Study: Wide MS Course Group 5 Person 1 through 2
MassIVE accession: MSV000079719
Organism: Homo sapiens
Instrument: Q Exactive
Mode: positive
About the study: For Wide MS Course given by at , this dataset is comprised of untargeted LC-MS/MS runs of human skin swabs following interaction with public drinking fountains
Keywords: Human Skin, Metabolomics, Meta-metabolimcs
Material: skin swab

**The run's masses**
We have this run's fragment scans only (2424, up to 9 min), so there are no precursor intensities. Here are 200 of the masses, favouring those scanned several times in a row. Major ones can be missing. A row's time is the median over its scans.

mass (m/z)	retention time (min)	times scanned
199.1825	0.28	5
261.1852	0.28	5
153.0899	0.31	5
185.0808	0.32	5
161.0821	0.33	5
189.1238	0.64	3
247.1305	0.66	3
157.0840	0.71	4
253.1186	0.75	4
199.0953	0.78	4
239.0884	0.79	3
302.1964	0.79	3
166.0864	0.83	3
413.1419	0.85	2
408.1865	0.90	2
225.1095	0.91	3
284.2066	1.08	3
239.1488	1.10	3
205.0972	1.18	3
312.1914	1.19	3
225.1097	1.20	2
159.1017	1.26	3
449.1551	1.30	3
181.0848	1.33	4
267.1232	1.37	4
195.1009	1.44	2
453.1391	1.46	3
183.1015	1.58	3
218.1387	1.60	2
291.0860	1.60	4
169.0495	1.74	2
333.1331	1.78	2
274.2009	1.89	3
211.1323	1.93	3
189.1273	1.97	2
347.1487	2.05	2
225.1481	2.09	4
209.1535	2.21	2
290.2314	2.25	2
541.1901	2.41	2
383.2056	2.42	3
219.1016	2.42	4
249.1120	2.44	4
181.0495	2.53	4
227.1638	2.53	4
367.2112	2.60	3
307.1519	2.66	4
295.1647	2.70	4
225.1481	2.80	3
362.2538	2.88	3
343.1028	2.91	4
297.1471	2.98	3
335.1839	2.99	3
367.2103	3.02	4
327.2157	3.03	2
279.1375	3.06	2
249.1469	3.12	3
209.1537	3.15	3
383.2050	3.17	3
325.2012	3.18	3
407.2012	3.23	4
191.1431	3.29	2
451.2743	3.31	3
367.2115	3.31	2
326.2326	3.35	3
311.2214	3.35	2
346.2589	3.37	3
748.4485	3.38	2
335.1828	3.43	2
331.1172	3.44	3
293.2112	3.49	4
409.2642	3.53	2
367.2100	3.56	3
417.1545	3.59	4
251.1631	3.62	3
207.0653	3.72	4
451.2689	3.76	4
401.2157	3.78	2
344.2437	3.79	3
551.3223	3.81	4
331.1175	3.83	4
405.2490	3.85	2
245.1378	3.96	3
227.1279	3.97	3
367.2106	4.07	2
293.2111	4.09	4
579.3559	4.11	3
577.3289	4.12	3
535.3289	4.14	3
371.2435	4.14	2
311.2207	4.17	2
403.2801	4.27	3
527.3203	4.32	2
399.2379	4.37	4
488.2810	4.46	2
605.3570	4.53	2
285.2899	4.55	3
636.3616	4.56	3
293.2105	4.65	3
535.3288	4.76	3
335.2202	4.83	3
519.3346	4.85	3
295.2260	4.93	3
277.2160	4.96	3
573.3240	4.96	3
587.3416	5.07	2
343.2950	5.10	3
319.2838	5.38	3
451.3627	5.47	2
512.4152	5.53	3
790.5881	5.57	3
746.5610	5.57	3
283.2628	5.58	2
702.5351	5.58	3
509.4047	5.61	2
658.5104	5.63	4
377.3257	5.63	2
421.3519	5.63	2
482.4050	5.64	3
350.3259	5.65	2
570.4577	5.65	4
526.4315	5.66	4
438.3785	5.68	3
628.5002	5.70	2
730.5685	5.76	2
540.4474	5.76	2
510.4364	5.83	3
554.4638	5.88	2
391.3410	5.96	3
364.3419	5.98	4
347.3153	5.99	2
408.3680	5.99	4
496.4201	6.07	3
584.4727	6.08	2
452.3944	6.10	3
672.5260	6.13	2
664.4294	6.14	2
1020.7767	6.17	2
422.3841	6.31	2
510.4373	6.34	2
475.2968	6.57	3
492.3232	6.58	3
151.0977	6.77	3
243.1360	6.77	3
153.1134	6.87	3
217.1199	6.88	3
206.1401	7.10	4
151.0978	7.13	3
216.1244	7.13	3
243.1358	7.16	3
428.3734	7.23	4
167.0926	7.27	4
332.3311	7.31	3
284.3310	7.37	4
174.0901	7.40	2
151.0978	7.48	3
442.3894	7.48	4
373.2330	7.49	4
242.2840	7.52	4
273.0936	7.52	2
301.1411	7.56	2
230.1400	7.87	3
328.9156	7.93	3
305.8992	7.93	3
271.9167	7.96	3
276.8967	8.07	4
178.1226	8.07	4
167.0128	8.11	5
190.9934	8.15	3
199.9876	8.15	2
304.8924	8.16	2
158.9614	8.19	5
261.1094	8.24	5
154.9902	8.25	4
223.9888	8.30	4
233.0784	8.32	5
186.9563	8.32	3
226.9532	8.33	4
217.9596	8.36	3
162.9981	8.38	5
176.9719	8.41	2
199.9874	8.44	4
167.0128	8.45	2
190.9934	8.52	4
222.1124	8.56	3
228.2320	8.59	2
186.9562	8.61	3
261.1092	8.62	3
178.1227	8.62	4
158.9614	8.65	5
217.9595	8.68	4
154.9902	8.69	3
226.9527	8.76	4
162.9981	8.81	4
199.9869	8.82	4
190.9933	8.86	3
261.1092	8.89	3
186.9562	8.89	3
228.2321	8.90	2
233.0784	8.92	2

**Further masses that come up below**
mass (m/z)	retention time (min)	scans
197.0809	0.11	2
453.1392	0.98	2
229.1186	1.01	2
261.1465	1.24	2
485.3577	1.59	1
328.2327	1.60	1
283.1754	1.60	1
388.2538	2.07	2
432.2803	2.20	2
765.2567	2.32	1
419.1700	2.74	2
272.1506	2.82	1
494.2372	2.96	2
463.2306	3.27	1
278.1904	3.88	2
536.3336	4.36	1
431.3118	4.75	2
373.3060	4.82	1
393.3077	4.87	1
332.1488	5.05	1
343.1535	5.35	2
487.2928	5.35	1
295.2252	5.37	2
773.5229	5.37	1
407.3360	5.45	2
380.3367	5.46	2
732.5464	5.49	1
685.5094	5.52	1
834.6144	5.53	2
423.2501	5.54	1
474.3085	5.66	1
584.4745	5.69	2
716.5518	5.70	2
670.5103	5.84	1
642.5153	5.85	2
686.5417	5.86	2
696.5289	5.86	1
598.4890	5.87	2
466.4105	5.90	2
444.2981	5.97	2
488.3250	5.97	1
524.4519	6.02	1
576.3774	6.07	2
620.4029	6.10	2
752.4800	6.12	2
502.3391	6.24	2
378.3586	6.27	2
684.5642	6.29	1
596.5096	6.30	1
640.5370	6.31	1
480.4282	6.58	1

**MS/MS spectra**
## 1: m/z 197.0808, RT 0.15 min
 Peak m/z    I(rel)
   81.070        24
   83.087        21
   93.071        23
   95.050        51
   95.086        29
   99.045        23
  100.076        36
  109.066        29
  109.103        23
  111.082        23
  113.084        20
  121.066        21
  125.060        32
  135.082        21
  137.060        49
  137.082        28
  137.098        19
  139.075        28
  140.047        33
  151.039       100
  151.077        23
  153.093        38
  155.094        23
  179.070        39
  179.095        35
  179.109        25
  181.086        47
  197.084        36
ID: Neutral losses: H2O to 179.070, C2H6O to 151.039, C2H4O2 to 137.060. Assigned ions: 151.039 C8H7O3+, 137.060 C8H9O2+, 95.050 C6H7O+. Tentatively Cantharidin, CC12C(=O)OC(=O)C1(C)C1CCC2O1 (C10H12O4, [M+H]+).

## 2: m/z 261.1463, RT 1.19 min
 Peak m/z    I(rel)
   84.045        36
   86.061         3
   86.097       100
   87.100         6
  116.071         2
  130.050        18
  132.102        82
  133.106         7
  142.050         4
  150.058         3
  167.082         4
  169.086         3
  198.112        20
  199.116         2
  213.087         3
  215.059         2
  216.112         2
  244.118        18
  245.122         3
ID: Fragment formulas: 198.112 C10H16NO3+, 132.102 C6H14NO2+, 86.097 C5H12N+, 84.045 C4H6NO+. [M+H]+ of C11H20N2O5; a weak lead is gamma-Glutamylleucine, CC(C)CC(NC(=O)CCC(N)C(=O)O)C(=O)O or something close to it. Confidence 0.67.
Ranked candidates for C11H20N2O5 [M+H]+:
- 38% gamma-Glutamylleucine, CC(C)CC(NC(=O)CCC(N)C(=O)O)C(=O)O
- 11% gamma-Glu-Ile, CCC(C)C(NC(=O)CCC(N)C(=O)O)C(=O)O
- 3% 2-[[(4S)-4-amino-4-carboxybutanoyl]amino]hexanoic acid, CCCCC(NC(=O)CCC(N)C(=O)O)C(=O)O
- 48% other

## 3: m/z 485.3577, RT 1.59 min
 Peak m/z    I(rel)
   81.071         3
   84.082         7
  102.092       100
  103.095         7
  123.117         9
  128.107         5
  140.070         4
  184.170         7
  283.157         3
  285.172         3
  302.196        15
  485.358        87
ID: Assigned ions: 302.196 C15H28NO5+, 184.170 C11H22NO+, 123.117 C9H15+, 102.092 C5H12NO+. [M+H]+ of C26H48N2O6, probably CC1(C)CC(OC(=O)CCC(=O)OC2CC(C)(C)N(CCO)C(C)(C)C2)CC(C)(C)N1CCO. Confidence 0.72.
Ranked candidates for C26H48N2O6 [M+H]+:
- 72% CC1(C)CC(OC(=O)CCC(=O)OC2CC(C)(C)N(CCO)C(C)(C)C2)CC(C)(C)N1CCO
- 4% CCON1C(C)(C)CC(OC(=O)CCC(=O)OC2CC(C)(C)N(OCC)C(C)(C)C2)CC1(C)C
- 24% other

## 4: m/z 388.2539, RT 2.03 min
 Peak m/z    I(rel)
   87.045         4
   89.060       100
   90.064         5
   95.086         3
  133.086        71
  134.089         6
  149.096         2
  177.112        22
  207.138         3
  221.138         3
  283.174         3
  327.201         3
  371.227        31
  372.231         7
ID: Assigned product ions: 133.086 C6H13O3+, 89.060 C4H9O2+. C16H34O9, seen as [M+NH4]+; assigned to Octaethylene glycol, OCCOCCOCCOCCOCCOCCOCCOCCO. Confidence 0.90.
Ranked candidates for C16H34O9 [M+NH4]+:
- 90% Octaethylene glycol, OCCOCCOCCOCCOCCOCCOCCOCCO
- 10% other

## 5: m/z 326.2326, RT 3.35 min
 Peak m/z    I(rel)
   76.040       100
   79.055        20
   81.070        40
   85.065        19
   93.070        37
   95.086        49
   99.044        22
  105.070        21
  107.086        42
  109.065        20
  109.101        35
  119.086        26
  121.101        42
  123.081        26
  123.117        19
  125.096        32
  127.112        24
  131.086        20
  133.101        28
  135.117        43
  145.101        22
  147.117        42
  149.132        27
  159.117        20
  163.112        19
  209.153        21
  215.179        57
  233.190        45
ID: Fragment formulas: 233.190 C16H25O+, 215.179 C16H23+, 135.117 C10H15+, 107.086 C8H11+, 95.086 C7H11+, 76.040 C2H6NO2+. Tentatively the lipid FA 16:2;O amide of glycine (C18H31NO4, [M+H]+). Confidence 0.69.

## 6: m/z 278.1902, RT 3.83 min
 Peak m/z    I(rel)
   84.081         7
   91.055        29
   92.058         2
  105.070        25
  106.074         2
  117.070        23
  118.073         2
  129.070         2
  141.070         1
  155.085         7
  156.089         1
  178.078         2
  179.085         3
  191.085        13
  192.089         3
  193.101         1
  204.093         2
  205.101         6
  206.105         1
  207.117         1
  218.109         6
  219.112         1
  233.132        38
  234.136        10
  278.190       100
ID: Assigned ions: 233.132 C18H17+, 117.070 C9H9+, 105.070 C8H9+, 91.055 C7H7+. [M+H]+, C20H23N, CN(C)CCC=C1c2ccccc2CCc2ccccc21, Amitriptyline [level 2]

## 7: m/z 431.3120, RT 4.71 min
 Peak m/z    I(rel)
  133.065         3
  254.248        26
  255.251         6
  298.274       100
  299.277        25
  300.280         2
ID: Peaks explained: 298.274 C18H36NO2+, 254.248 C16H32NO+. [M+H]+ of C22H42N2O6; a weak lead is CCCCCCCCCCCCCC(=O)N(CCO)CCN(CC(=O)O)CC(=O)O or something close to it. Confidence 0.67. Class: Carboxylic acids and derivatives.

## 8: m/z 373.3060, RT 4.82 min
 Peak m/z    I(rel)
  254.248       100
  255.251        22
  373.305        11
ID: [M+H]+ of C20H40N2O4; probably CCCCCCCCCCCCCC(=O)NCCN(CCO)CC(=O)O or a near isomer. Confidence 0.81. Class: Carboxylic acids and derivatives.

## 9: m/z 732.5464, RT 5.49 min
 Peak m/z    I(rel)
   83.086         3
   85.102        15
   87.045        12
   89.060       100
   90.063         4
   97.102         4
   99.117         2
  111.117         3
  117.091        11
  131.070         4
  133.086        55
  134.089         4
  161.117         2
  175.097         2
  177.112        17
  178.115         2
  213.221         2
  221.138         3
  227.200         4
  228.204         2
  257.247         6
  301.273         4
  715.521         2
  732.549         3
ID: [M+NH4]+ of C36H74O13; a weak lead is CCCCCCCCCCCCOCCOCCOCCOCCOCCOCCOCCOCCOCCOCCOCCOCCO or something close to it. Confidence 0.55.

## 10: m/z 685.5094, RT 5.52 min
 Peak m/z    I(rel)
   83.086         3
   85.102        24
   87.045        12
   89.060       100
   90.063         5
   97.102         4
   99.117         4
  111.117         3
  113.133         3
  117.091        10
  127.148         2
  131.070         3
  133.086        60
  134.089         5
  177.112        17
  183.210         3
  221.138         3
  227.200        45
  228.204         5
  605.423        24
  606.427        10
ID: [M+H]+ of C35H72O12; a weak lead is CCCCCCCCCCCCCOCCOCCOCCOCCOCCOCCOCCOCCOCCOCCOCCO or something close to it. Confidence 0.50. Class: Organooxygen compounds. A better scan would help confirm this.
Ranked candidates for C35H72O12 [M+H]+:
- 34% CCCCCCCCCCCCCOCCOCCOCCOCCOCCOCCOCCOCCOCCOCCOCCO
- 3% CC(C)CCCCCCCCCCOCCOCCOCCOCCOCCOCCOCCOCCOCCOCCOCCO
- 63% other

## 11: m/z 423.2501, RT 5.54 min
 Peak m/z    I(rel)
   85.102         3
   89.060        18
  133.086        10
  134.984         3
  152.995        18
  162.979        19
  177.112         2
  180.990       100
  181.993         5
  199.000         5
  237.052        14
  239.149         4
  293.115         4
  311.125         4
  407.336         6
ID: Fragments: 180.990 C4H6O6P+, 162.979 C4H4O5P+, 152.995 C3H6O5P+, 89.060 C4H9O2+. Tentatively dibutyl 2-dibutoxyphosphorylbutanedioate, CCCCOC(=O)CC(C(=O)OCCCC)P(=O)(OCCCC)OCCCC (C20H39O7P, [M+H]+). Confidence 0.54.
Ranked candidates for C20H39O7P [M+H]+:
- 54% dibutyl 2-dibutoxyphosphorylbutanedioate, CCCCOC(=O)CC(C(=O)OCCCC)P(=O)(OCCCC)OCCCC
- 46% other

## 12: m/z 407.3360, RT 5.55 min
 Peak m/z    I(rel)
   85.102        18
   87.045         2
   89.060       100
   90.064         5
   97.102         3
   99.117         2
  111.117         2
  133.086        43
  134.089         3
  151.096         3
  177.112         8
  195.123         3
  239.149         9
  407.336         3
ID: Fragment formulas: 239.149 C10H23O6+, 195.123 C8H19O5+, 151.096 C6H15O4+, 99.117 C7H15+, 97.102 C7H13+, 85.102 C6H13+. [M+H]+ of C22H46O6. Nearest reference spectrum Laureth-5, CCCCCCCCCCCCOCCOCCOCCOCCOCCO; the fit is partial, so an isomer is as likely. Chain, branch and double-bond positions are not determined.

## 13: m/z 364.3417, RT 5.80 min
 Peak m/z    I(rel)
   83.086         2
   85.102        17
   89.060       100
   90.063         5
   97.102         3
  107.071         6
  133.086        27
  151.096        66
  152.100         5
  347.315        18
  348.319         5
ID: Neutral losses: NH3 to 347.315. Peaks explained: 347.315 C20H43O4+, 151.096 C6H15O4+. [M+NH4]+ of C20H42O4; a weak lead is 2-[2-(2-tetradecoxyethoxy)ethoxy]ethanol, CCCCCCCCCCCCCCOCCOCCOCCO or something close to it. Confidence 0.61.

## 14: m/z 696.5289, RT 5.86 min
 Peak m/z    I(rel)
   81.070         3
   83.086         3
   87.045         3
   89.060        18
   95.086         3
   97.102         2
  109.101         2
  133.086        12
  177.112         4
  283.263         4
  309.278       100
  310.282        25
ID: Fragment formulas: 309.278 C20H37O2+, 283.263 C18H35O2+, 133.086 C6H13O3+, 89.060 C4H9O2+. [M+NH4]+ of C36H70O11; a weak lead is CCCCCCCCC=CCCCCCCCC(=O)OCCOCCOCCOCCOCCOCCOCCOCCOCCO or something close to it. Confidence 0.65.

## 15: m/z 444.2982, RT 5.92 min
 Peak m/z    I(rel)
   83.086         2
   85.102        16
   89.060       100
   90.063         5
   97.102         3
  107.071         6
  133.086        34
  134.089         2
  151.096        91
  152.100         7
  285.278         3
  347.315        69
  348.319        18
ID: Peaks explained: 347.315 C20H43O4+, 151.096 C6H15O4+, 89.060 C4H9O2+. [M+NH4]+ of C20H42O7S; probably 2-[2-(2-tetradecoxyethoxy)ethoxy]ethyl hydrogen sulfate, CCCCCCCCCCCCCCOCCOCCOCCOS(=O)(=O)O or a near isomer. Confidence 0.72.

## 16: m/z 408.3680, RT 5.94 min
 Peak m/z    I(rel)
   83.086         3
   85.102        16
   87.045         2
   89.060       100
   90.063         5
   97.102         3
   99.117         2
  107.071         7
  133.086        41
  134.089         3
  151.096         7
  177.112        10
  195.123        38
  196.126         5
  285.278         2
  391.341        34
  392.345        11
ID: Neutral losses: NH3 to 391.341. Fragment formulas: 391.341 C22H47O5+, 195.123 C8H19O5+, 85.102 C6H13+. [M+NH4]+ of C22H46O5; a weak lead is 2-[2-[2-(2-tetradecoxyethoxy)ethoxy]ethoxy]ethanol, CCCCCCCCCCCCCCOCCOCCOCCOCCO or something close to it. Confidence 0.69. Class: Organooxygen compounds.

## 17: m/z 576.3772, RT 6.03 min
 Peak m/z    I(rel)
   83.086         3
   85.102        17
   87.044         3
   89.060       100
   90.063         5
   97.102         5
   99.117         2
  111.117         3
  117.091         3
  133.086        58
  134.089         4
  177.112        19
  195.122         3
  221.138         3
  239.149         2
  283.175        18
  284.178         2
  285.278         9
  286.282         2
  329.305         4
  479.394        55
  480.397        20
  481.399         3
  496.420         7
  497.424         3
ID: Assigned ions: 479.394 C26H55O7+, 177.112 C8H17O4+, 133.086 C6H13O3+, 89.060 C4H9O2+. [M+NH4]+ of C26H54O10S; a weak lead is CCCCCCCCCCCCCCOCCOCCOCCOCCOCCOCCOS(=O)(=O)O or something close to it. Confidence 0.54.

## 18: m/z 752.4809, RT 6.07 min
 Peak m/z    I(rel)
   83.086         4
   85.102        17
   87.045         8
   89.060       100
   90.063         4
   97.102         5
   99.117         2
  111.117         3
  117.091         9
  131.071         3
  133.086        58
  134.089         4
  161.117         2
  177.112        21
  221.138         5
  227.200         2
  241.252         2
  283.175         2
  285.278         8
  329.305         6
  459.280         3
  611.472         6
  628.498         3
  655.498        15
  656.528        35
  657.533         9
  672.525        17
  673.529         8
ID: Neutral losses: SO3 to 672.525. Fragments: 655.498 C34H71O11+, 177.112 C8H17O4+, 133.086 C6H13O3+, 117.091 C6H13O2+, 89.060 C4H9O2+, 85.102 C6H13+. [M+NH4]+ of C34H70O14S; a weak lead is CCCCCCCCCCCCCCOCCOCCOCCOCCOCCOCCOCCOCCOCCOCCOS(=O)(=O)O or something close to it. Confidence 0.55.

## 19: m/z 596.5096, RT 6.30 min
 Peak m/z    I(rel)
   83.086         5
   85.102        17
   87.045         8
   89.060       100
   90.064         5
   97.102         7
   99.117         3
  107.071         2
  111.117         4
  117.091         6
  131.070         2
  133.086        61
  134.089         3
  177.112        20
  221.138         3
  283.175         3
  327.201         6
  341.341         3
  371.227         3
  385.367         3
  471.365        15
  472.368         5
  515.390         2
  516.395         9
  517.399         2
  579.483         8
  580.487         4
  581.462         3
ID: Assigned ions: 579.483 C32H67O8+, 327.201 C14H31O8+, 117.091 C6H13O2+, 97.102 C7H13+, 87.045 C4H7O2+, 85.102 C6H13+. [M+NH4]+ of C32H66O8; a weak lead is CCCCCCCCCCCCCCCCCCOCCOCCOCCOCCOCCOCCOCCO or something close to it. Confidence 0.66.

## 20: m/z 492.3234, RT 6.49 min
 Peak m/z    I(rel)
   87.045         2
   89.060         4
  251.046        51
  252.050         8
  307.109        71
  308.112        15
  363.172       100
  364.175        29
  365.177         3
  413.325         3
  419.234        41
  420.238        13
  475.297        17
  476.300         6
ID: Neutral losses: NH3 to 475.297. Fragments: 363.172 C20H28O4P+, 307.109 C16H20O4P+, 251.046 C12H12O4P+. Tentatively bis(2,4-ditert-butylphenyl) hydrogen phosphate, CC(C)(C)c1ccc(OP(=O)(O)Oc2ccc(C(C)(C)C)cc2C(C)(C)C)c(C(C)(C)C)c1 (C28H43O4P, [M+NH4]+). Confidence 0.64. Class: Organic phosphoric acids and derivatives.
Ranked candidates for C28H43O4P [M+NH4]+:
- 64% bis(2,4-ditert-butylphenyl) hydrogen phosphate, CC(C)(C)c1ccc(OP(=O)(O)Oc2ccc(C(C)(C)C)cc2C(C)(C)C)c(C(C)(C)C)c1
- 4% bis(2,6-ditert-butylphenyl) hydrogen phosphate, CC(C)(C)c1cccc(C(C)(C)C)c1OP(=O)(O)Oc1c(C(C)(C)C)cccc1C(C)(C)C
- 3% bis(3,5-ditert-butylphenyl) hydrogen phosphate, CC(C)(C)c1cc(OP(=O)(O)Oc2cc(C(C)(C)C)cc(C(C)(C)C)c2)cc(C(C)(C)C)c1
- 29% other

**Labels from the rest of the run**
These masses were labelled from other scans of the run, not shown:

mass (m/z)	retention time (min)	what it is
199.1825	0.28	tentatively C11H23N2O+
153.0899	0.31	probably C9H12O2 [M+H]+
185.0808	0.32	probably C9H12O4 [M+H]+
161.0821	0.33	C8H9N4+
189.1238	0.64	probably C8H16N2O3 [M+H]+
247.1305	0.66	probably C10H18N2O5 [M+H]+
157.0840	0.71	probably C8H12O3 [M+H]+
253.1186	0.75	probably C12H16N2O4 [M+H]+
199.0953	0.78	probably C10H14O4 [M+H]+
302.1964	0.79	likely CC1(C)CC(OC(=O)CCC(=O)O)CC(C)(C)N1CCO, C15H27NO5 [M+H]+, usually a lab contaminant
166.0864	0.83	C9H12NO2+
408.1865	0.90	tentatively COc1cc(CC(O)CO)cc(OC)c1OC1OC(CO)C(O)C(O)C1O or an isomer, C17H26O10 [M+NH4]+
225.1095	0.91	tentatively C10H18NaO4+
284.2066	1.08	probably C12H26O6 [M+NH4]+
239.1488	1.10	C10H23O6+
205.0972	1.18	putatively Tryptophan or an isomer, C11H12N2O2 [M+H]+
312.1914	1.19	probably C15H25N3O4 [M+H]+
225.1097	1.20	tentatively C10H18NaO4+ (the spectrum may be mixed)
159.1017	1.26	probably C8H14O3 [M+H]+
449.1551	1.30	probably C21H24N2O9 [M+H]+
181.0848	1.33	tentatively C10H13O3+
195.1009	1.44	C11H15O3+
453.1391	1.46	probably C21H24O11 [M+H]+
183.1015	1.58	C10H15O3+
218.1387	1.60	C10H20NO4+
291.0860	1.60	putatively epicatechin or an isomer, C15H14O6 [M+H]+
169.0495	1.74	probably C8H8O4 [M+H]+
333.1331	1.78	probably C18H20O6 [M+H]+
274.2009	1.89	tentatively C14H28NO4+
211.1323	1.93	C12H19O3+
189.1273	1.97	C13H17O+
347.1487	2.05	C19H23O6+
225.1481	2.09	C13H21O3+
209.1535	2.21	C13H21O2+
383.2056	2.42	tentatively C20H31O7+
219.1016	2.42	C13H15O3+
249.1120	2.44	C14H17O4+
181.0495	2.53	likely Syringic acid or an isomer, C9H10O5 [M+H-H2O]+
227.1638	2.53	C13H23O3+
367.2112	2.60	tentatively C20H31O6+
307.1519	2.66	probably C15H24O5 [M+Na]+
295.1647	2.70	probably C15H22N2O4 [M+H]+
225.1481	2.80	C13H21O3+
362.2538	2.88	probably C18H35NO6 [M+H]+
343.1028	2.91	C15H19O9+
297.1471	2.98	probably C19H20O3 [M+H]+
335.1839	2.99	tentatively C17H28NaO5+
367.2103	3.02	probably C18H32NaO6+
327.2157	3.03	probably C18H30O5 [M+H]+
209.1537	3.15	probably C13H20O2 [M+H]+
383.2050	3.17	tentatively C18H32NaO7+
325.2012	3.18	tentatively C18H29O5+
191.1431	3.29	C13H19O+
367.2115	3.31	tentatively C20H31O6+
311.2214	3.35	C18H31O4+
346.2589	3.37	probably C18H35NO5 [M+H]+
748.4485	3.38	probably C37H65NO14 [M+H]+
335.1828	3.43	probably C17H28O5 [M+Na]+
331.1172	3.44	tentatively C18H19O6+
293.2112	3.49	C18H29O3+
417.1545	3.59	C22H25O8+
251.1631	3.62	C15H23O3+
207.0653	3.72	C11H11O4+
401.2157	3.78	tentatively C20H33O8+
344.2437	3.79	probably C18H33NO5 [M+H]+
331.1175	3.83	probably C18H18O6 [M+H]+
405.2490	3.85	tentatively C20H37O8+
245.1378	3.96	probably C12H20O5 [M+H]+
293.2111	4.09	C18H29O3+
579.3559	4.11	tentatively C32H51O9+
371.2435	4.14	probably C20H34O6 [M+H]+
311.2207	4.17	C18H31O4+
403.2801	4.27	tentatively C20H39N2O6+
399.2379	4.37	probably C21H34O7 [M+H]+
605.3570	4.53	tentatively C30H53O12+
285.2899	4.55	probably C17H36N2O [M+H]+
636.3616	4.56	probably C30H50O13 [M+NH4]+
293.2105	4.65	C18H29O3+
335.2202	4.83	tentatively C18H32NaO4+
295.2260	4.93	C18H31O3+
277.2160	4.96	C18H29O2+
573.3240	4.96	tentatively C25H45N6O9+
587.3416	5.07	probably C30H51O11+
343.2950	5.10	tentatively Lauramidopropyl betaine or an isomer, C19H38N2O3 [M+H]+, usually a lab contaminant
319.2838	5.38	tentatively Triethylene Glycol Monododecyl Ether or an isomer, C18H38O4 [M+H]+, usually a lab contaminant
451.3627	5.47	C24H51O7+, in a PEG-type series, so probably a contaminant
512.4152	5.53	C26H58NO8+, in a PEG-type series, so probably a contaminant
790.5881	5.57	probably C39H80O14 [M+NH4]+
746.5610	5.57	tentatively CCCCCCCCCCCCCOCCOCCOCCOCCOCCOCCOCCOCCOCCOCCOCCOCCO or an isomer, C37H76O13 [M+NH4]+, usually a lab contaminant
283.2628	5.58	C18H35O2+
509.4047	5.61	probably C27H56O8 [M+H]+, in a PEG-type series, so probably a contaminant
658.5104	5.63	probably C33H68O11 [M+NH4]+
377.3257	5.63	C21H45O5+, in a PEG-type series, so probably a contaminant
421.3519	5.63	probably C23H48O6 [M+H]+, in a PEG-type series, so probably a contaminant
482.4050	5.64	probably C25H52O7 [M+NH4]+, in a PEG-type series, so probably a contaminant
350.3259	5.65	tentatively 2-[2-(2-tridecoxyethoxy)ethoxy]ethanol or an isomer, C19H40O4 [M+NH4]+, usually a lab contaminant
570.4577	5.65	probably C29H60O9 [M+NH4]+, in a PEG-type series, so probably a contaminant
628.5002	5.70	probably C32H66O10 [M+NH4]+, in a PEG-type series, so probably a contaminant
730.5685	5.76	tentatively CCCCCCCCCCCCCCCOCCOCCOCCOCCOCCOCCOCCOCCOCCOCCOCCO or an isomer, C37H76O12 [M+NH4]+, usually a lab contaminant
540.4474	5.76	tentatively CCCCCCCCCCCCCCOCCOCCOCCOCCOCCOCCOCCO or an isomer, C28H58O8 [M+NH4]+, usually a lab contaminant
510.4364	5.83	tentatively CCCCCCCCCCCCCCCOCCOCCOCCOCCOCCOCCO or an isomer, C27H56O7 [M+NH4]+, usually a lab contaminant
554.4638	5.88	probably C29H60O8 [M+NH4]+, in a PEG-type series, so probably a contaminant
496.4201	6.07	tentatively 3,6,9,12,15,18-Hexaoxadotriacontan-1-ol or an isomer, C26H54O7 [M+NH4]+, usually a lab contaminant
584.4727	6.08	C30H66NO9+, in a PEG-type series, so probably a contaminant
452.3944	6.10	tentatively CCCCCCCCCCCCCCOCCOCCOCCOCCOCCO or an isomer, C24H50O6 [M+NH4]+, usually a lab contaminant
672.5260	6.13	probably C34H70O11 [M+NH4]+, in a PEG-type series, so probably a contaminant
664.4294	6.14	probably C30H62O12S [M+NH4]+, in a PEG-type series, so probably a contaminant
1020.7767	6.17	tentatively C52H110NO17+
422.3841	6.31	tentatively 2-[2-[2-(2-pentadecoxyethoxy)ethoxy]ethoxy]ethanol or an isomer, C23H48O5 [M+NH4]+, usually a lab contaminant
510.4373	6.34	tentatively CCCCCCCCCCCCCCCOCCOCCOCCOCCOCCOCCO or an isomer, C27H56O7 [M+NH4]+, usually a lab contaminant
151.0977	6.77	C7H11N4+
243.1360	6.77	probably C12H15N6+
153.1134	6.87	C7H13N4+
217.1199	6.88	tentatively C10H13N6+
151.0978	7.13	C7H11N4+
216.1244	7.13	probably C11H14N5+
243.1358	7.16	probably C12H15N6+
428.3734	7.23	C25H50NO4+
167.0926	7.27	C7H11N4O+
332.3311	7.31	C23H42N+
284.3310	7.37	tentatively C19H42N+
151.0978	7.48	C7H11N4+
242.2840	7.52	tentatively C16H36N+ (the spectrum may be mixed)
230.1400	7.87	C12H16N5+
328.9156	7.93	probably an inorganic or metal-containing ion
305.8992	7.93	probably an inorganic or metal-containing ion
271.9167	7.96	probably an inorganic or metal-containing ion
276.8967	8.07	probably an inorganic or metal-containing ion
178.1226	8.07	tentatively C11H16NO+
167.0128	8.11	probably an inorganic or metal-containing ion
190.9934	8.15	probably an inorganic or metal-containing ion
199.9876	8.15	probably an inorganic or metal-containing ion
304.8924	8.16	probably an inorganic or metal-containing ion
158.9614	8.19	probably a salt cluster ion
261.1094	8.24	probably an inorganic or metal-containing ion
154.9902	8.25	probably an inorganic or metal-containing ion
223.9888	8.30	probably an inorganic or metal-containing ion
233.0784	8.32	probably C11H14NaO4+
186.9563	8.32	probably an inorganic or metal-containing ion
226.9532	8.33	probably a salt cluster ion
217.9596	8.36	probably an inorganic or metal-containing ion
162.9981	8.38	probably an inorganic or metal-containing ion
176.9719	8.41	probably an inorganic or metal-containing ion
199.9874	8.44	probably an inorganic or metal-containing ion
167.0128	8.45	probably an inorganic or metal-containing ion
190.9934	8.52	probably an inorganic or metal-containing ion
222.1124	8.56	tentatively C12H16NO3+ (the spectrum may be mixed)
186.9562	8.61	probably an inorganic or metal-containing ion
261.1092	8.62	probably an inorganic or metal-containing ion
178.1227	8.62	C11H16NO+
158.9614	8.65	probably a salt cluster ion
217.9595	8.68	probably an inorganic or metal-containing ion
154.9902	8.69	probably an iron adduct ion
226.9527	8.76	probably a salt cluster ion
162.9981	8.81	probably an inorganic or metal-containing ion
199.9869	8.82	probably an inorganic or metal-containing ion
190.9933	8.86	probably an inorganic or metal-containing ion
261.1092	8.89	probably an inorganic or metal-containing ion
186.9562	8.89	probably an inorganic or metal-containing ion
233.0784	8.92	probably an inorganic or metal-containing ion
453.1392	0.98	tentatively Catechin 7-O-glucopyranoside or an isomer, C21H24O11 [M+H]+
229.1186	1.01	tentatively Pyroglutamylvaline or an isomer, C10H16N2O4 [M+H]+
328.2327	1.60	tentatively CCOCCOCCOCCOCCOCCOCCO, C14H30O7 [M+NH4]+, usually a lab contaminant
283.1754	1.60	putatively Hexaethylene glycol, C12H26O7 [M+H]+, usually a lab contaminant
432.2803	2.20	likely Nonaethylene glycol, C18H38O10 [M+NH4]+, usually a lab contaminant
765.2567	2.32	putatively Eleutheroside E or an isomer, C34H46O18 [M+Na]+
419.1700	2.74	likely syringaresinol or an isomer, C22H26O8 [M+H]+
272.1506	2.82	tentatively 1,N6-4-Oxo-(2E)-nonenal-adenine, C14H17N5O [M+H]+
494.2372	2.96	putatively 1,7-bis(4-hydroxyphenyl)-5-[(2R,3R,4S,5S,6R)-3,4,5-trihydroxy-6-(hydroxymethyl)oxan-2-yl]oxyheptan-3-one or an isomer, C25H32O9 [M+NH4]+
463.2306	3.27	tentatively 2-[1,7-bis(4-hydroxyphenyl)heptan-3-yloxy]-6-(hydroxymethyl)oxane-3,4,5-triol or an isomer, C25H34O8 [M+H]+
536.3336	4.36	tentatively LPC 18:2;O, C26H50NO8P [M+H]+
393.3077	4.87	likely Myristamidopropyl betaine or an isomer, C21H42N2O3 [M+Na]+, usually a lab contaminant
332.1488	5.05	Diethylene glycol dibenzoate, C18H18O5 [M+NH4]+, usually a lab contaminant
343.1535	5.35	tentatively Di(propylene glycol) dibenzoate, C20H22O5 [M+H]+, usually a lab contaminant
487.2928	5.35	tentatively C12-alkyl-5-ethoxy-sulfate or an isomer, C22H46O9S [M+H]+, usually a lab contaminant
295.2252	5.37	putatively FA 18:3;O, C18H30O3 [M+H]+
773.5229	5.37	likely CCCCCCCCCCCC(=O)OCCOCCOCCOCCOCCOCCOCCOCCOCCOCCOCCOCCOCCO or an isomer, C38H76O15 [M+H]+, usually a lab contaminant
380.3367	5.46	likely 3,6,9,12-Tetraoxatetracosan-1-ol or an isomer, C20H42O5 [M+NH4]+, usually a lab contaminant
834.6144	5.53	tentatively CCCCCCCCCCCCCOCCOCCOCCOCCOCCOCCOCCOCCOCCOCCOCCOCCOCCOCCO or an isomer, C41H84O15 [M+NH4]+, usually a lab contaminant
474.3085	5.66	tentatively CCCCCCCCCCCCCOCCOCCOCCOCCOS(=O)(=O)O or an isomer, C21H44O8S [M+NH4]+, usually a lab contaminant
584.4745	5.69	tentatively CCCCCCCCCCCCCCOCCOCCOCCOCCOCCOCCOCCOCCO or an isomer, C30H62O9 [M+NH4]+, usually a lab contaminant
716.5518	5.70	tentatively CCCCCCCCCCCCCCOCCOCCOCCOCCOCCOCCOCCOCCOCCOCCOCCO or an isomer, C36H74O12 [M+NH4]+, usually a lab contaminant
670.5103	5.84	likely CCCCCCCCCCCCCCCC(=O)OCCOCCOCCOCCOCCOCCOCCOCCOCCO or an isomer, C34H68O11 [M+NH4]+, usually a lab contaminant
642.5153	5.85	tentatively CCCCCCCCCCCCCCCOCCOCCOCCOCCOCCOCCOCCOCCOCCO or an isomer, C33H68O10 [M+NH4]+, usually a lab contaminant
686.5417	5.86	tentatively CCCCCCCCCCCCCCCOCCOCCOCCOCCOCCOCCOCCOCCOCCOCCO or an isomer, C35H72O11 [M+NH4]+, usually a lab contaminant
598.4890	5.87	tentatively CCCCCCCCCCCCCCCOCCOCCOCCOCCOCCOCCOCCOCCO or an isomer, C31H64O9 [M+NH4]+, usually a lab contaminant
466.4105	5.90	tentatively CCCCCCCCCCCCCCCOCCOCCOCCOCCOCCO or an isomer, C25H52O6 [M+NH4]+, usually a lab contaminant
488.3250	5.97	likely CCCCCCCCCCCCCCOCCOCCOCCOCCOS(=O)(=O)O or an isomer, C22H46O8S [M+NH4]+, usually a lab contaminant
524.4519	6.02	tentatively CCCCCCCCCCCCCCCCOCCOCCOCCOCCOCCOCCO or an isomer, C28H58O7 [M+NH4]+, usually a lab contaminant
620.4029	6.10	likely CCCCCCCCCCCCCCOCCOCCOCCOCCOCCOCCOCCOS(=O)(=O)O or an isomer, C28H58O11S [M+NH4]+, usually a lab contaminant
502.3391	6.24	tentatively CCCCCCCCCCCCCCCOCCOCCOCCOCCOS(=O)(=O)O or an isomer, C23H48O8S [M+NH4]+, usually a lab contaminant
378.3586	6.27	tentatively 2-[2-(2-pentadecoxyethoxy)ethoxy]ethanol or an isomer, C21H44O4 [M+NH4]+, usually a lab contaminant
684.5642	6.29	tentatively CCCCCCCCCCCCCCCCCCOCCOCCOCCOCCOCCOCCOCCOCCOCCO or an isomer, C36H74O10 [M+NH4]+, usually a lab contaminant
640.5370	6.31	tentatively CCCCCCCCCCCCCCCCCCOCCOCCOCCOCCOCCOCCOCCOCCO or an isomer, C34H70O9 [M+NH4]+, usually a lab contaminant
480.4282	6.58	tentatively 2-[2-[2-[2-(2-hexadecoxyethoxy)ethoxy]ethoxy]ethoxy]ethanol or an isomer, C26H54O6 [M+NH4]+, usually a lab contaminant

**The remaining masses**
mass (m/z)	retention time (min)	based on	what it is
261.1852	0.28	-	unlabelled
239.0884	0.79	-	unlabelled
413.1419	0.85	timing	probably [M+Na]+ of the molecule that gives 408.1865 (tentatively COc1cc(CC(O)CO)cc(OC)c1OC1OC(CO)C(O)C(O)C1O or an isomer)
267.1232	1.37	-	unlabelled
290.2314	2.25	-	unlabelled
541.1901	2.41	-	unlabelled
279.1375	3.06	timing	probably [M+H-H2O]+ of the molecule that gives 297.1471 (C19H20O3)
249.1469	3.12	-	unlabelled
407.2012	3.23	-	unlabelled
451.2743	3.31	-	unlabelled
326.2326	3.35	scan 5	tentatively FA 16:2;O amide of glycine, C18H31NO4 [M+H]+
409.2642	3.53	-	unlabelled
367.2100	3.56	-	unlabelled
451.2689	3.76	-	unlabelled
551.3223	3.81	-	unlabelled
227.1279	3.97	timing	probably [M+H-H2O]+ of the molecule that gives 245.1378 (C12H20O5)
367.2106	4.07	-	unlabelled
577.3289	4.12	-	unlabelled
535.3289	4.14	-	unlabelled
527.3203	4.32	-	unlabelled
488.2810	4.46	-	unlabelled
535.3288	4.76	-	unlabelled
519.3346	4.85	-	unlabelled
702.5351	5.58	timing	probably [M+NH4]+ of the molecule that gives 685.5094 (C35H72O12), usually a lab contaminant
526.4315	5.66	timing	probably [M+NH4]+ of the molecule that gives 509.4047 (C27H56O8), in a PEG-type series, so probably a contaminant
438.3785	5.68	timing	probably [M+NH4]+ of the molecule that gives 421.3519 (C23H48O6), in a PEG-type series, so probably a contaminant
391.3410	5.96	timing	probably [M+H]+ of the molecule that gives 408.3680 (C22H46O5), usually a lab contaminant
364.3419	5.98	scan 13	tentatively 2-[2-(2-tetradecoxyethoxy)ethoxy]ethanol or an isomer, C20H42O4 [M+NH4]+, usually a lab contaminant
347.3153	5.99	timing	probably [M+H]+ of the molecule that gives 364.3419 (tentatively 2-[2-(2-tetradecoxyethoxy)ethoxy]ethanol or an isomer), usually a lab contaminant
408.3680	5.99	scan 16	tentatively 2-[2-[2-(2-tetradecoxyethoxy)ethoxy]ethoxy]ethanol or an isomer, C22H46O5 [M+NH4]+, usually a lab contaminant
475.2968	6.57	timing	probably [M+H]+ of the molecule that gives 492.3232 (C28H43O4P), usually a lab contaminant
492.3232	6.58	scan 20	tentatively bis(2,4-ditert-butylphenyl) hydrogen phosphate, C28H43O4P [M+NH4]+, usually a lab contaminant
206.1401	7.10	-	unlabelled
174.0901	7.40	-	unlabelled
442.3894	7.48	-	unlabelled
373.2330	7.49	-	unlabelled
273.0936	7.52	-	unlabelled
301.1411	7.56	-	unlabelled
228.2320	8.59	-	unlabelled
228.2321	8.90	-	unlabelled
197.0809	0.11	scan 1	tentatively Cantharidin, C10H12O4 [M+H]+
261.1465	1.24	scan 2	tentatively gamma-Glutamylleucine or an isomer, C11H20N2O5 [M+H]+
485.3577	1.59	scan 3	likely CC1(C)CC(OC(=O)CCC(=O)OC2CC(C)(C)N(CCO)C(C)(C)C2)CC(C)(C)N1CCO, C26H48N2O6 [M+H]+, usually a lab contaminant
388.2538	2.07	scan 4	Octaethylene glycol, C16H34O9 [M+NH4]+, usually a lab contaminant
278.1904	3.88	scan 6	putatively Amitriptyline, C20H23N [M+H]+
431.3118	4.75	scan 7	tentatively CCCCCCCCCCCCCC(=O)N(CCO)CCN(CC(=O)O)CC(=O)O or an isomer, C22H42N2O6 [M+H]+, usually a lab contaminant
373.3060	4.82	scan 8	likely CCCCCCCCCCCCCC(=O)NCCN(CCO)CC(=O)O or an isomer, C20H40N2O4 [M+H]+, usually a lab contaminant
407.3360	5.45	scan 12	tentatively Laureth-5 or an isomer, C22H46O6 [M+H]+, usually a lab contaminant
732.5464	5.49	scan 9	tentatively CCCCCCCCCCCCOCCOCCOCCOCCOCCOCCOCCOCCOCCOCCOCCOCCO or an isomer, C36H74O13 [M+NH4]+, usually a lab contaminant
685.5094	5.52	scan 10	tentatively CCCCCCCCCCCCCOCCOCCOCCOCCOCCOCCOCCOCCOCCOCCOCCO or an isomer, C35H72O12 [M+H]+, usually a lab contaminant
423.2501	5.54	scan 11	tentatively dibutyl 2-dibutoxyphosphorylbutanedioate, C20H39O7P [M+H]+, usually a lab contaminant
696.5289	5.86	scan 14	tentatively CCCCCCCCC=CCCCCCCCC(=O)OCCOCCOCCOCCOCCOCCOCCOCCOCCO or an isomer, C36H70O11 [M+NH4]+, usually a lab contaminant
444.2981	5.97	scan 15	likely 2-[2-(2-tetradecoxyethoxy)ethoxy]ethyl hydrogen sulfate or an isomer, C20H42O7S [M+NH4]+, usually a lab contaminant
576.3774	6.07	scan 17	tentatively CCCCCCCCCCCCCCOCCOCCOCCOCCOCCOCCOS(=O)(=O)O or an isomer, C26H54O10S [M+NH4]+, usually a lab contaminant
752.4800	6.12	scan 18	tentatively CCCCCCCCCCCCCCOCCOCCOCCOCCOCCOCCOCCOCCOCCOCCOS(=O)(=O)O or an isomer, C34H70O14S [M+NH4]+, usually a lab contaminant
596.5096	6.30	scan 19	tentatively CCCCCCCCCCCCCCCCCCOCCOCCOCCOCCOCCOCCOCCO or an isomer, C32H66O8 [M+NH4]+, usually a lab contaminant

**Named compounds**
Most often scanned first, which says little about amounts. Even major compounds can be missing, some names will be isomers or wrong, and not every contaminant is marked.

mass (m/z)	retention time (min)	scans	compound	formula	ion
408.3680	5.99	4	tentatively 2-[2-[2-(2-tetradecoxyethoxy)ethoxy]ethoxy]ethanol or an isomer, usually a lab contaminant	C22H46O5	[M+NH4]+
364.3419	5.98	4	tentatively 2-[2-(2-tetradecoxyethoxy)ethoxy]ethanol or an isomer, usually a lab contaminant	C20H42O4	[M+NH4]+
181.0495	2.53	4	likely Syringic acid or an isomer	C9H10O5	[M+H-H2O]+
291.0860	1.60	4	putatively epicatechin or an isomer	C15H14O6	[M+H]+
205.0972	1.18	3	putatively Tryptophan or an isomer	C11H12N2O2	[M+H]+
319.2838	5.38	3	tentatively Triethylene Glycol Monododecyl Ether or an isomer, usually a lab contaminant	C18H38O4	[M+H]+
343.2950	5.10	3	tentatively Lauramidopropyl betaine or an isomer, usually a lab contaminant	C19H38N2O3	[M+H]+
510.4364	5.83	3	tentatively CCCCCCCCCCCCCCCOCCOCCOCCOCCOCCOCCO or an isomer, usually a lab contaminant	C27H56O7	[M+NH4]+
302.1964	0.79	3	likely CC1(C)CC(OC(=O)CCC(=O)O)CC(C)(C)N1CCO, usually a lab contaminant	C15H27NO5	[M+H]+
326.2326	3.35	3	tentatively FA 16:2;O amide of glycine	C18H31NO4	[M+H]+
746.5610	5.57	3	tentatively CCCCCCCCCCCCCOCCOCCOCCOCCOCCOCCOCCOCCOCCOCCOCCOCCO or an isomer, usually a lab contaminant	C37H76O13	[M+NH4]+
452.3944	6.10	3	tentatively CCCCCCCCCCCCCCOCCOCCOCCOCCOCCO or an isomer, usually a lab contaminant	C24H50O6	[M+NH4]+
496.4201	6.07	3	tentatively 3,6,9,12,15,18-Hexaoxadotriacontan-1-ol or an isomer, usually a lab contaminant	C26H54O7	[M+NH4]+
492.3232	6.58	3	tentatively bis(2,4-ditert-butylphenyl) hydrogen phosphate, usually a lab contaminant	C28H43O4P	[M+NH4]+
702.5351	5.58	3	tentatively CCCCCCCCCCCCCOCCOCCOCCOCCOCCOCCOCCOCCOCCOCCOCCO or an isomer, usually a lab contaminant	C35H72O12	probably [M+NH4]+
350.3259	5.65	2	tentatively 2-[2-(2-tridecoxyethoxy)ethoxy]ethanol or an isomer, usually a lab contaminant	C19H40O4	[M+NH4]+
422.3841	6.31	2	tentatively 2-[2-[2-(2-pentadecoxyethoxy)ethoxy]ethoxy]ethanol or an isomer, usually a lab contaminant	C23H48O5	[M+NH4]+
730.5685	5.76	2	tentatively CCCCCCCCCCCCCCCOCCOCCOCCOCCOCCOCCOCCOCCOCCOCCOCCO or an isomer, usually a lab contaminant	C37H76O12	[M+NH4]+
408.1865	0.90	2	tentatively COc1cc(CC(O)CO)cc(OC)c1OC1OC(CO)C(O)C(O)C1O or an isomer	C17H26O10	[M+NH4]+
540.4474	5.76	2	tentatively CCCCCCCCCCCCCCOCCOCCOCCOCCOCCOCCOCCO or an isomer, usually a lab contaminant	C28H58O8	[M+NH4]+
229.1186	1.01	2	tentatively Pyroglutamylvaline or an isomer	C10H16N2O4	[M+H]+
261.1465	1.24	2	tentatively gamma-Glutamylleucine or an isomer	C11H20N2O5	[M+H]+
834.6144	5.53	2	tentatively CCCCCCCCCCCCCOCCOCCOCCOCCOCCOCCOCCOCCOCCOCCOCCOCCOCCOCCO or an isomer, usually a lab contaminant	C41H84O15	[M+NH4]+
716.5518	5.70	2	tentatively CCCCCCCCCCCCCCOCCOCCOCCOCCOCCOCCOCCOCCOCCOCCOCCO or an isomer, usually a lab contaminant	C36H74O12	[M+NH4]+
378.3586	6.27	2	tentatively 2-[2-(2-pentadecoxyethoxy)ethoxy]ethanol or an isomer, usually a lab contaminant	C21H44O4	[M+NH4]+
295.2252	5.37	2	putatively FA 18:3;O	C18H30O3	[M+H]+
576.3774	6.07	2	tentatively CCCCCCCCCCCCCCOCCOCCOCCOCCOCCOCCOS(=O)(=O)O or an isomer, usually a lab contaminant	C26H54O10S	[M+NH4]+
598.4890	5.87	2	tentatively CCCCCCCCCCCCCCCOCCOCCOCCOCCOCCOCCOCCOCCO or an isomer, usually a lab contaminant	C31H64O9	[M+NH4]+
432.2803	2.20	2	likely Nonaethylene glycol, usually a lab contaminant	C18H38O10	[M+NH4]+
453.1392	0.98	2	tentatively Catechin 7-O-glucopyranoside or an isomer	C21H24O11	[M+H]+
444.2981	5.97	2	likely 2-[2-(2-tetradecoxyethoxy)ethoxy]ethyl hydrogen sulfate or an isomer, usually a lab contaminant	C20H42O7S	[M+NH4]+
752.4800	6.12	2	tentatively CCCCCCCCCCCCCCOCCOCCOCCOCCOCCOCCOCCOCCOCCOCCOS(=O)(=O)O or an isomer, usually a lab contaminant	C34H70O14S	[M+NH4]+
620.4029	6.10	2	likely CCCCCCCCCCCCCCOCCOCCOCCOCCOCCOCCOCCOS(=O)(=O)O or an isomer, usually a lab contaminant	C28H58O11S	[M+NH4]+
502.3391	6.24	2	tentatively CCCCCCCCCCCCCCCOCCOCCOCCOCCOS(=O)(=O)O or an isomer, usually a lab contaminant	C23H48O8S	[M+NH4]+
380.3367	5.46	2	likely 3,6,9,12-Tetraoxatetracosan-1-ol or an isomer, usually a lab contaminant	C20H42O5	[M+NH4]+
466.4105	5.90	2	tentatively CCCCCCCCCCCCCCCOCCOCCOCCOCCOCCO or an isomer, usually a lab contaminant	C25H52O6	[M+NH4]+
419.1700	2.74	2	likely syringaresinol or an isomer	C22H26O8	[M+H]+
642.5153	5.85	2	tentatively CCCCCCCCCCCCCCCOCCOCCOCCOCCOCCOCCOCCOCCOCCO or an isomer, usually a lab contaminant	C33H68O10	[M+NH4]+
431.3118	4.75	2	tentatively CCCCCCCCCCCCCC(=O)N(CCO)CCN(CC(=O)O)CC(=O)O or an isomer, usually a lab contaminant	C22H42N2O6	[M+H]+
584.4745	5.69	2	tentatively CCCCCCCCCCCCCCOCCOCCOCCOCCOCCOCCOCCOCCO or an isomer, usually a lab contaminant	C30H62O9	[M+NH4]+
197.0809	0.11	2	tentatively Cantharidin	C10H12O4	[M+H]+
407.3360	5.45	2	tentatively Laureth-5 or an isomer, usually a lab contaminant	C22H46O6	[M+H]+
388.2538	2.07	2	Octaethylene glycol, usually a lab contaminant	C16H34O9	[M+NH4]+
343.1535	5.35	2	tentatively Di(propylene glycol) dibenzoate, usually a lab contaminant	C20H22O5	[M+H]+
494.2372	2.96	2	putatively 1,7-bis(4-hydroxyphenyl)-5-[(2R,3R,4S,5S,6R)-3,4,5-trihydroxy-6-(hydroxymethyl)oxan-2-yl]oxyheptan-3-one or an isomer	C25H32O9	[M+NH4]+
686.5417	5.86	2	tentatively CCCCCCCCCCCCCCCOCCOCCOCCOCCOCCOCCOCCOCCOCCOCCO or an isomer, usually a lab contaminant	C35H72O11	[M+NH4]+
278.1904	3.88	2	putatively Amitriptyline	C20H23N	[M+H]+
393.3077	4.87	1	likely Myristamidopropyl betaine or an isomer, usually a lab contaminant	C21H42N2O3	[M+Na]+
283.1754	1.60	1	putatively Hexaethylene glycol, usually a lab contaminant	C12H26O7	[M+H]+
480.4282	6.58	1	tentatively 2-[2-[2-[2-(2-hexadecoxyethoxy)ethoxy]ethoxy]ethoxy]ethanol or an isomer, usually a lab contaminant	C26H54O6	[M+NH4]+
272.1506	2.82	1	tentatively 1,N6-4-Oxo-(2E)-nonenal-adenine	C14H17N5O	[M+H]+
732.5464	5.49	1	tentatively CCCCCCCCCCCCOCCOCCOCCOCCOCCOCCOCCOCCOCCOCCOCCOCCO or an isomer, usually a lab contaminant	C36H74O13	[M+NH4]+
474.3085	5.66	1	tentatively CCCCCCCCCCCCCOCCOCCOCCOCCOS(=O)(=O)O or an isomer, usually a lab contaminant	C21H44O8S	[M+NH4]+
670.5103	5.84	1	likely CCCCCCCCCCCCCCCC(=O)OCCOCCOCCOCCOCCOCCOCCOCCOCCO or an isomer, usually a lab contaminant	C34H68O11	[M+NH4]+
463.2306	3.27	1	tentatively 2-[1,7-bis(4-hydroxyphenyl)heptan-3-yloxy]-6-(hydroxymethyl)oxane-3,4,5-triol or an isomer	C25H34O8	[M+H]+
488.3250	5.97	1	likely CCCCCCCCCCCCCCOCCOCCOCCOCCOS(=O)(=O)O or an isomer, usually a lab contaminant	C22H46O8S	[M+NH4]+
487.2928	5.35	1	tentatively C12-alkyl-5-ethoxy-sulfate or an isomer, usually a lab contaminant	C22H46O9S	[M+H]+
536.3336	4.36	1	tentatively LPC 18:2;O	C26H50NO8P	[M+H]+
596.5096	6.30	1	tentatively CCCCCCCCCCCCCCCCCCOCCOCCOCCOCCOCCOCCOCCO or an isomer, usually a lab contaminant	C32H66O8	[M+NH4]+
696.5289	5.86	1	tentatively CCCCCCCCC=CCCCCCCCC(=O)OCCOCCOCCOCCOCCOCCOCCOCCOCCO or an isomer, usually a lab contaminant	C36H70O11	[M+NH4]+
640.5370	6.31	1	tentatively CCCCCCCCCCCCCCCCCCOCCOCCOCCOCCOCCOCCOCCOCCO or an isomer, usually a lab contaminant	C34H70O9	[M+NH4]+
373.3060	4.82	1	likely CCCCCCCCCCCCCC(=O)NCCN(CCO)CC(=O)O or an isomer, usually a lab contaminant	C20H40N2O4	[M+H]+
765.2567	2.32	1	putatively Eleutheroside E or an isomer	C34H46O18	[M+Na]+
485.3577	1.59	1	likely CC1(C)CC(OC(=O)CCC(=O)OC2CC(C)(C)N(CCO)C(C)(C)C2)CC(C)(C)N1CCO, usually a lab contaminant	C26H48N2O6	[M+H]+
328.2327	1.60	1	tentatively CCOCCOCCOCCOCCOCCOCCO, usually a lab contaminant	C14H30O7	[M+NH4]+
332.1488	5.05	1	Diethylene glycol dibenzoate, usually a lab contaminant	C18H18O5	[M+NH4]+
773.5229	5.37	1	likely CCCCCCCCCCCC(=O)OCCOCCOCCOCCOCCOCCOCCOCCOCCOCCOCCOCCOCCO or an isomer, usually a lab contaminant	C38H76O15	[M+H]+
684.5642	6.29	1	tentatively CCCCCCCCCCCCCCCCCCOCCOCCOCCOCCOCCOCCOCCOCCOCCO or an isomer, usually a lab contaminant	C36H74O10	[M+NH4]+
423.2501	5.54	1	tentatively dibutyl 2-dibutoxyphosphorylbutanedioate, usually a lab contaminant	C20H39O7P	[M+H]+
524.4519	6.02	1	tentatively CCCCCCCCCCCCCCCCOCCOCCOCCOCCOCCOCCO or an isomer, usually a lab contaminant	C28H58O7	[M+NH4]+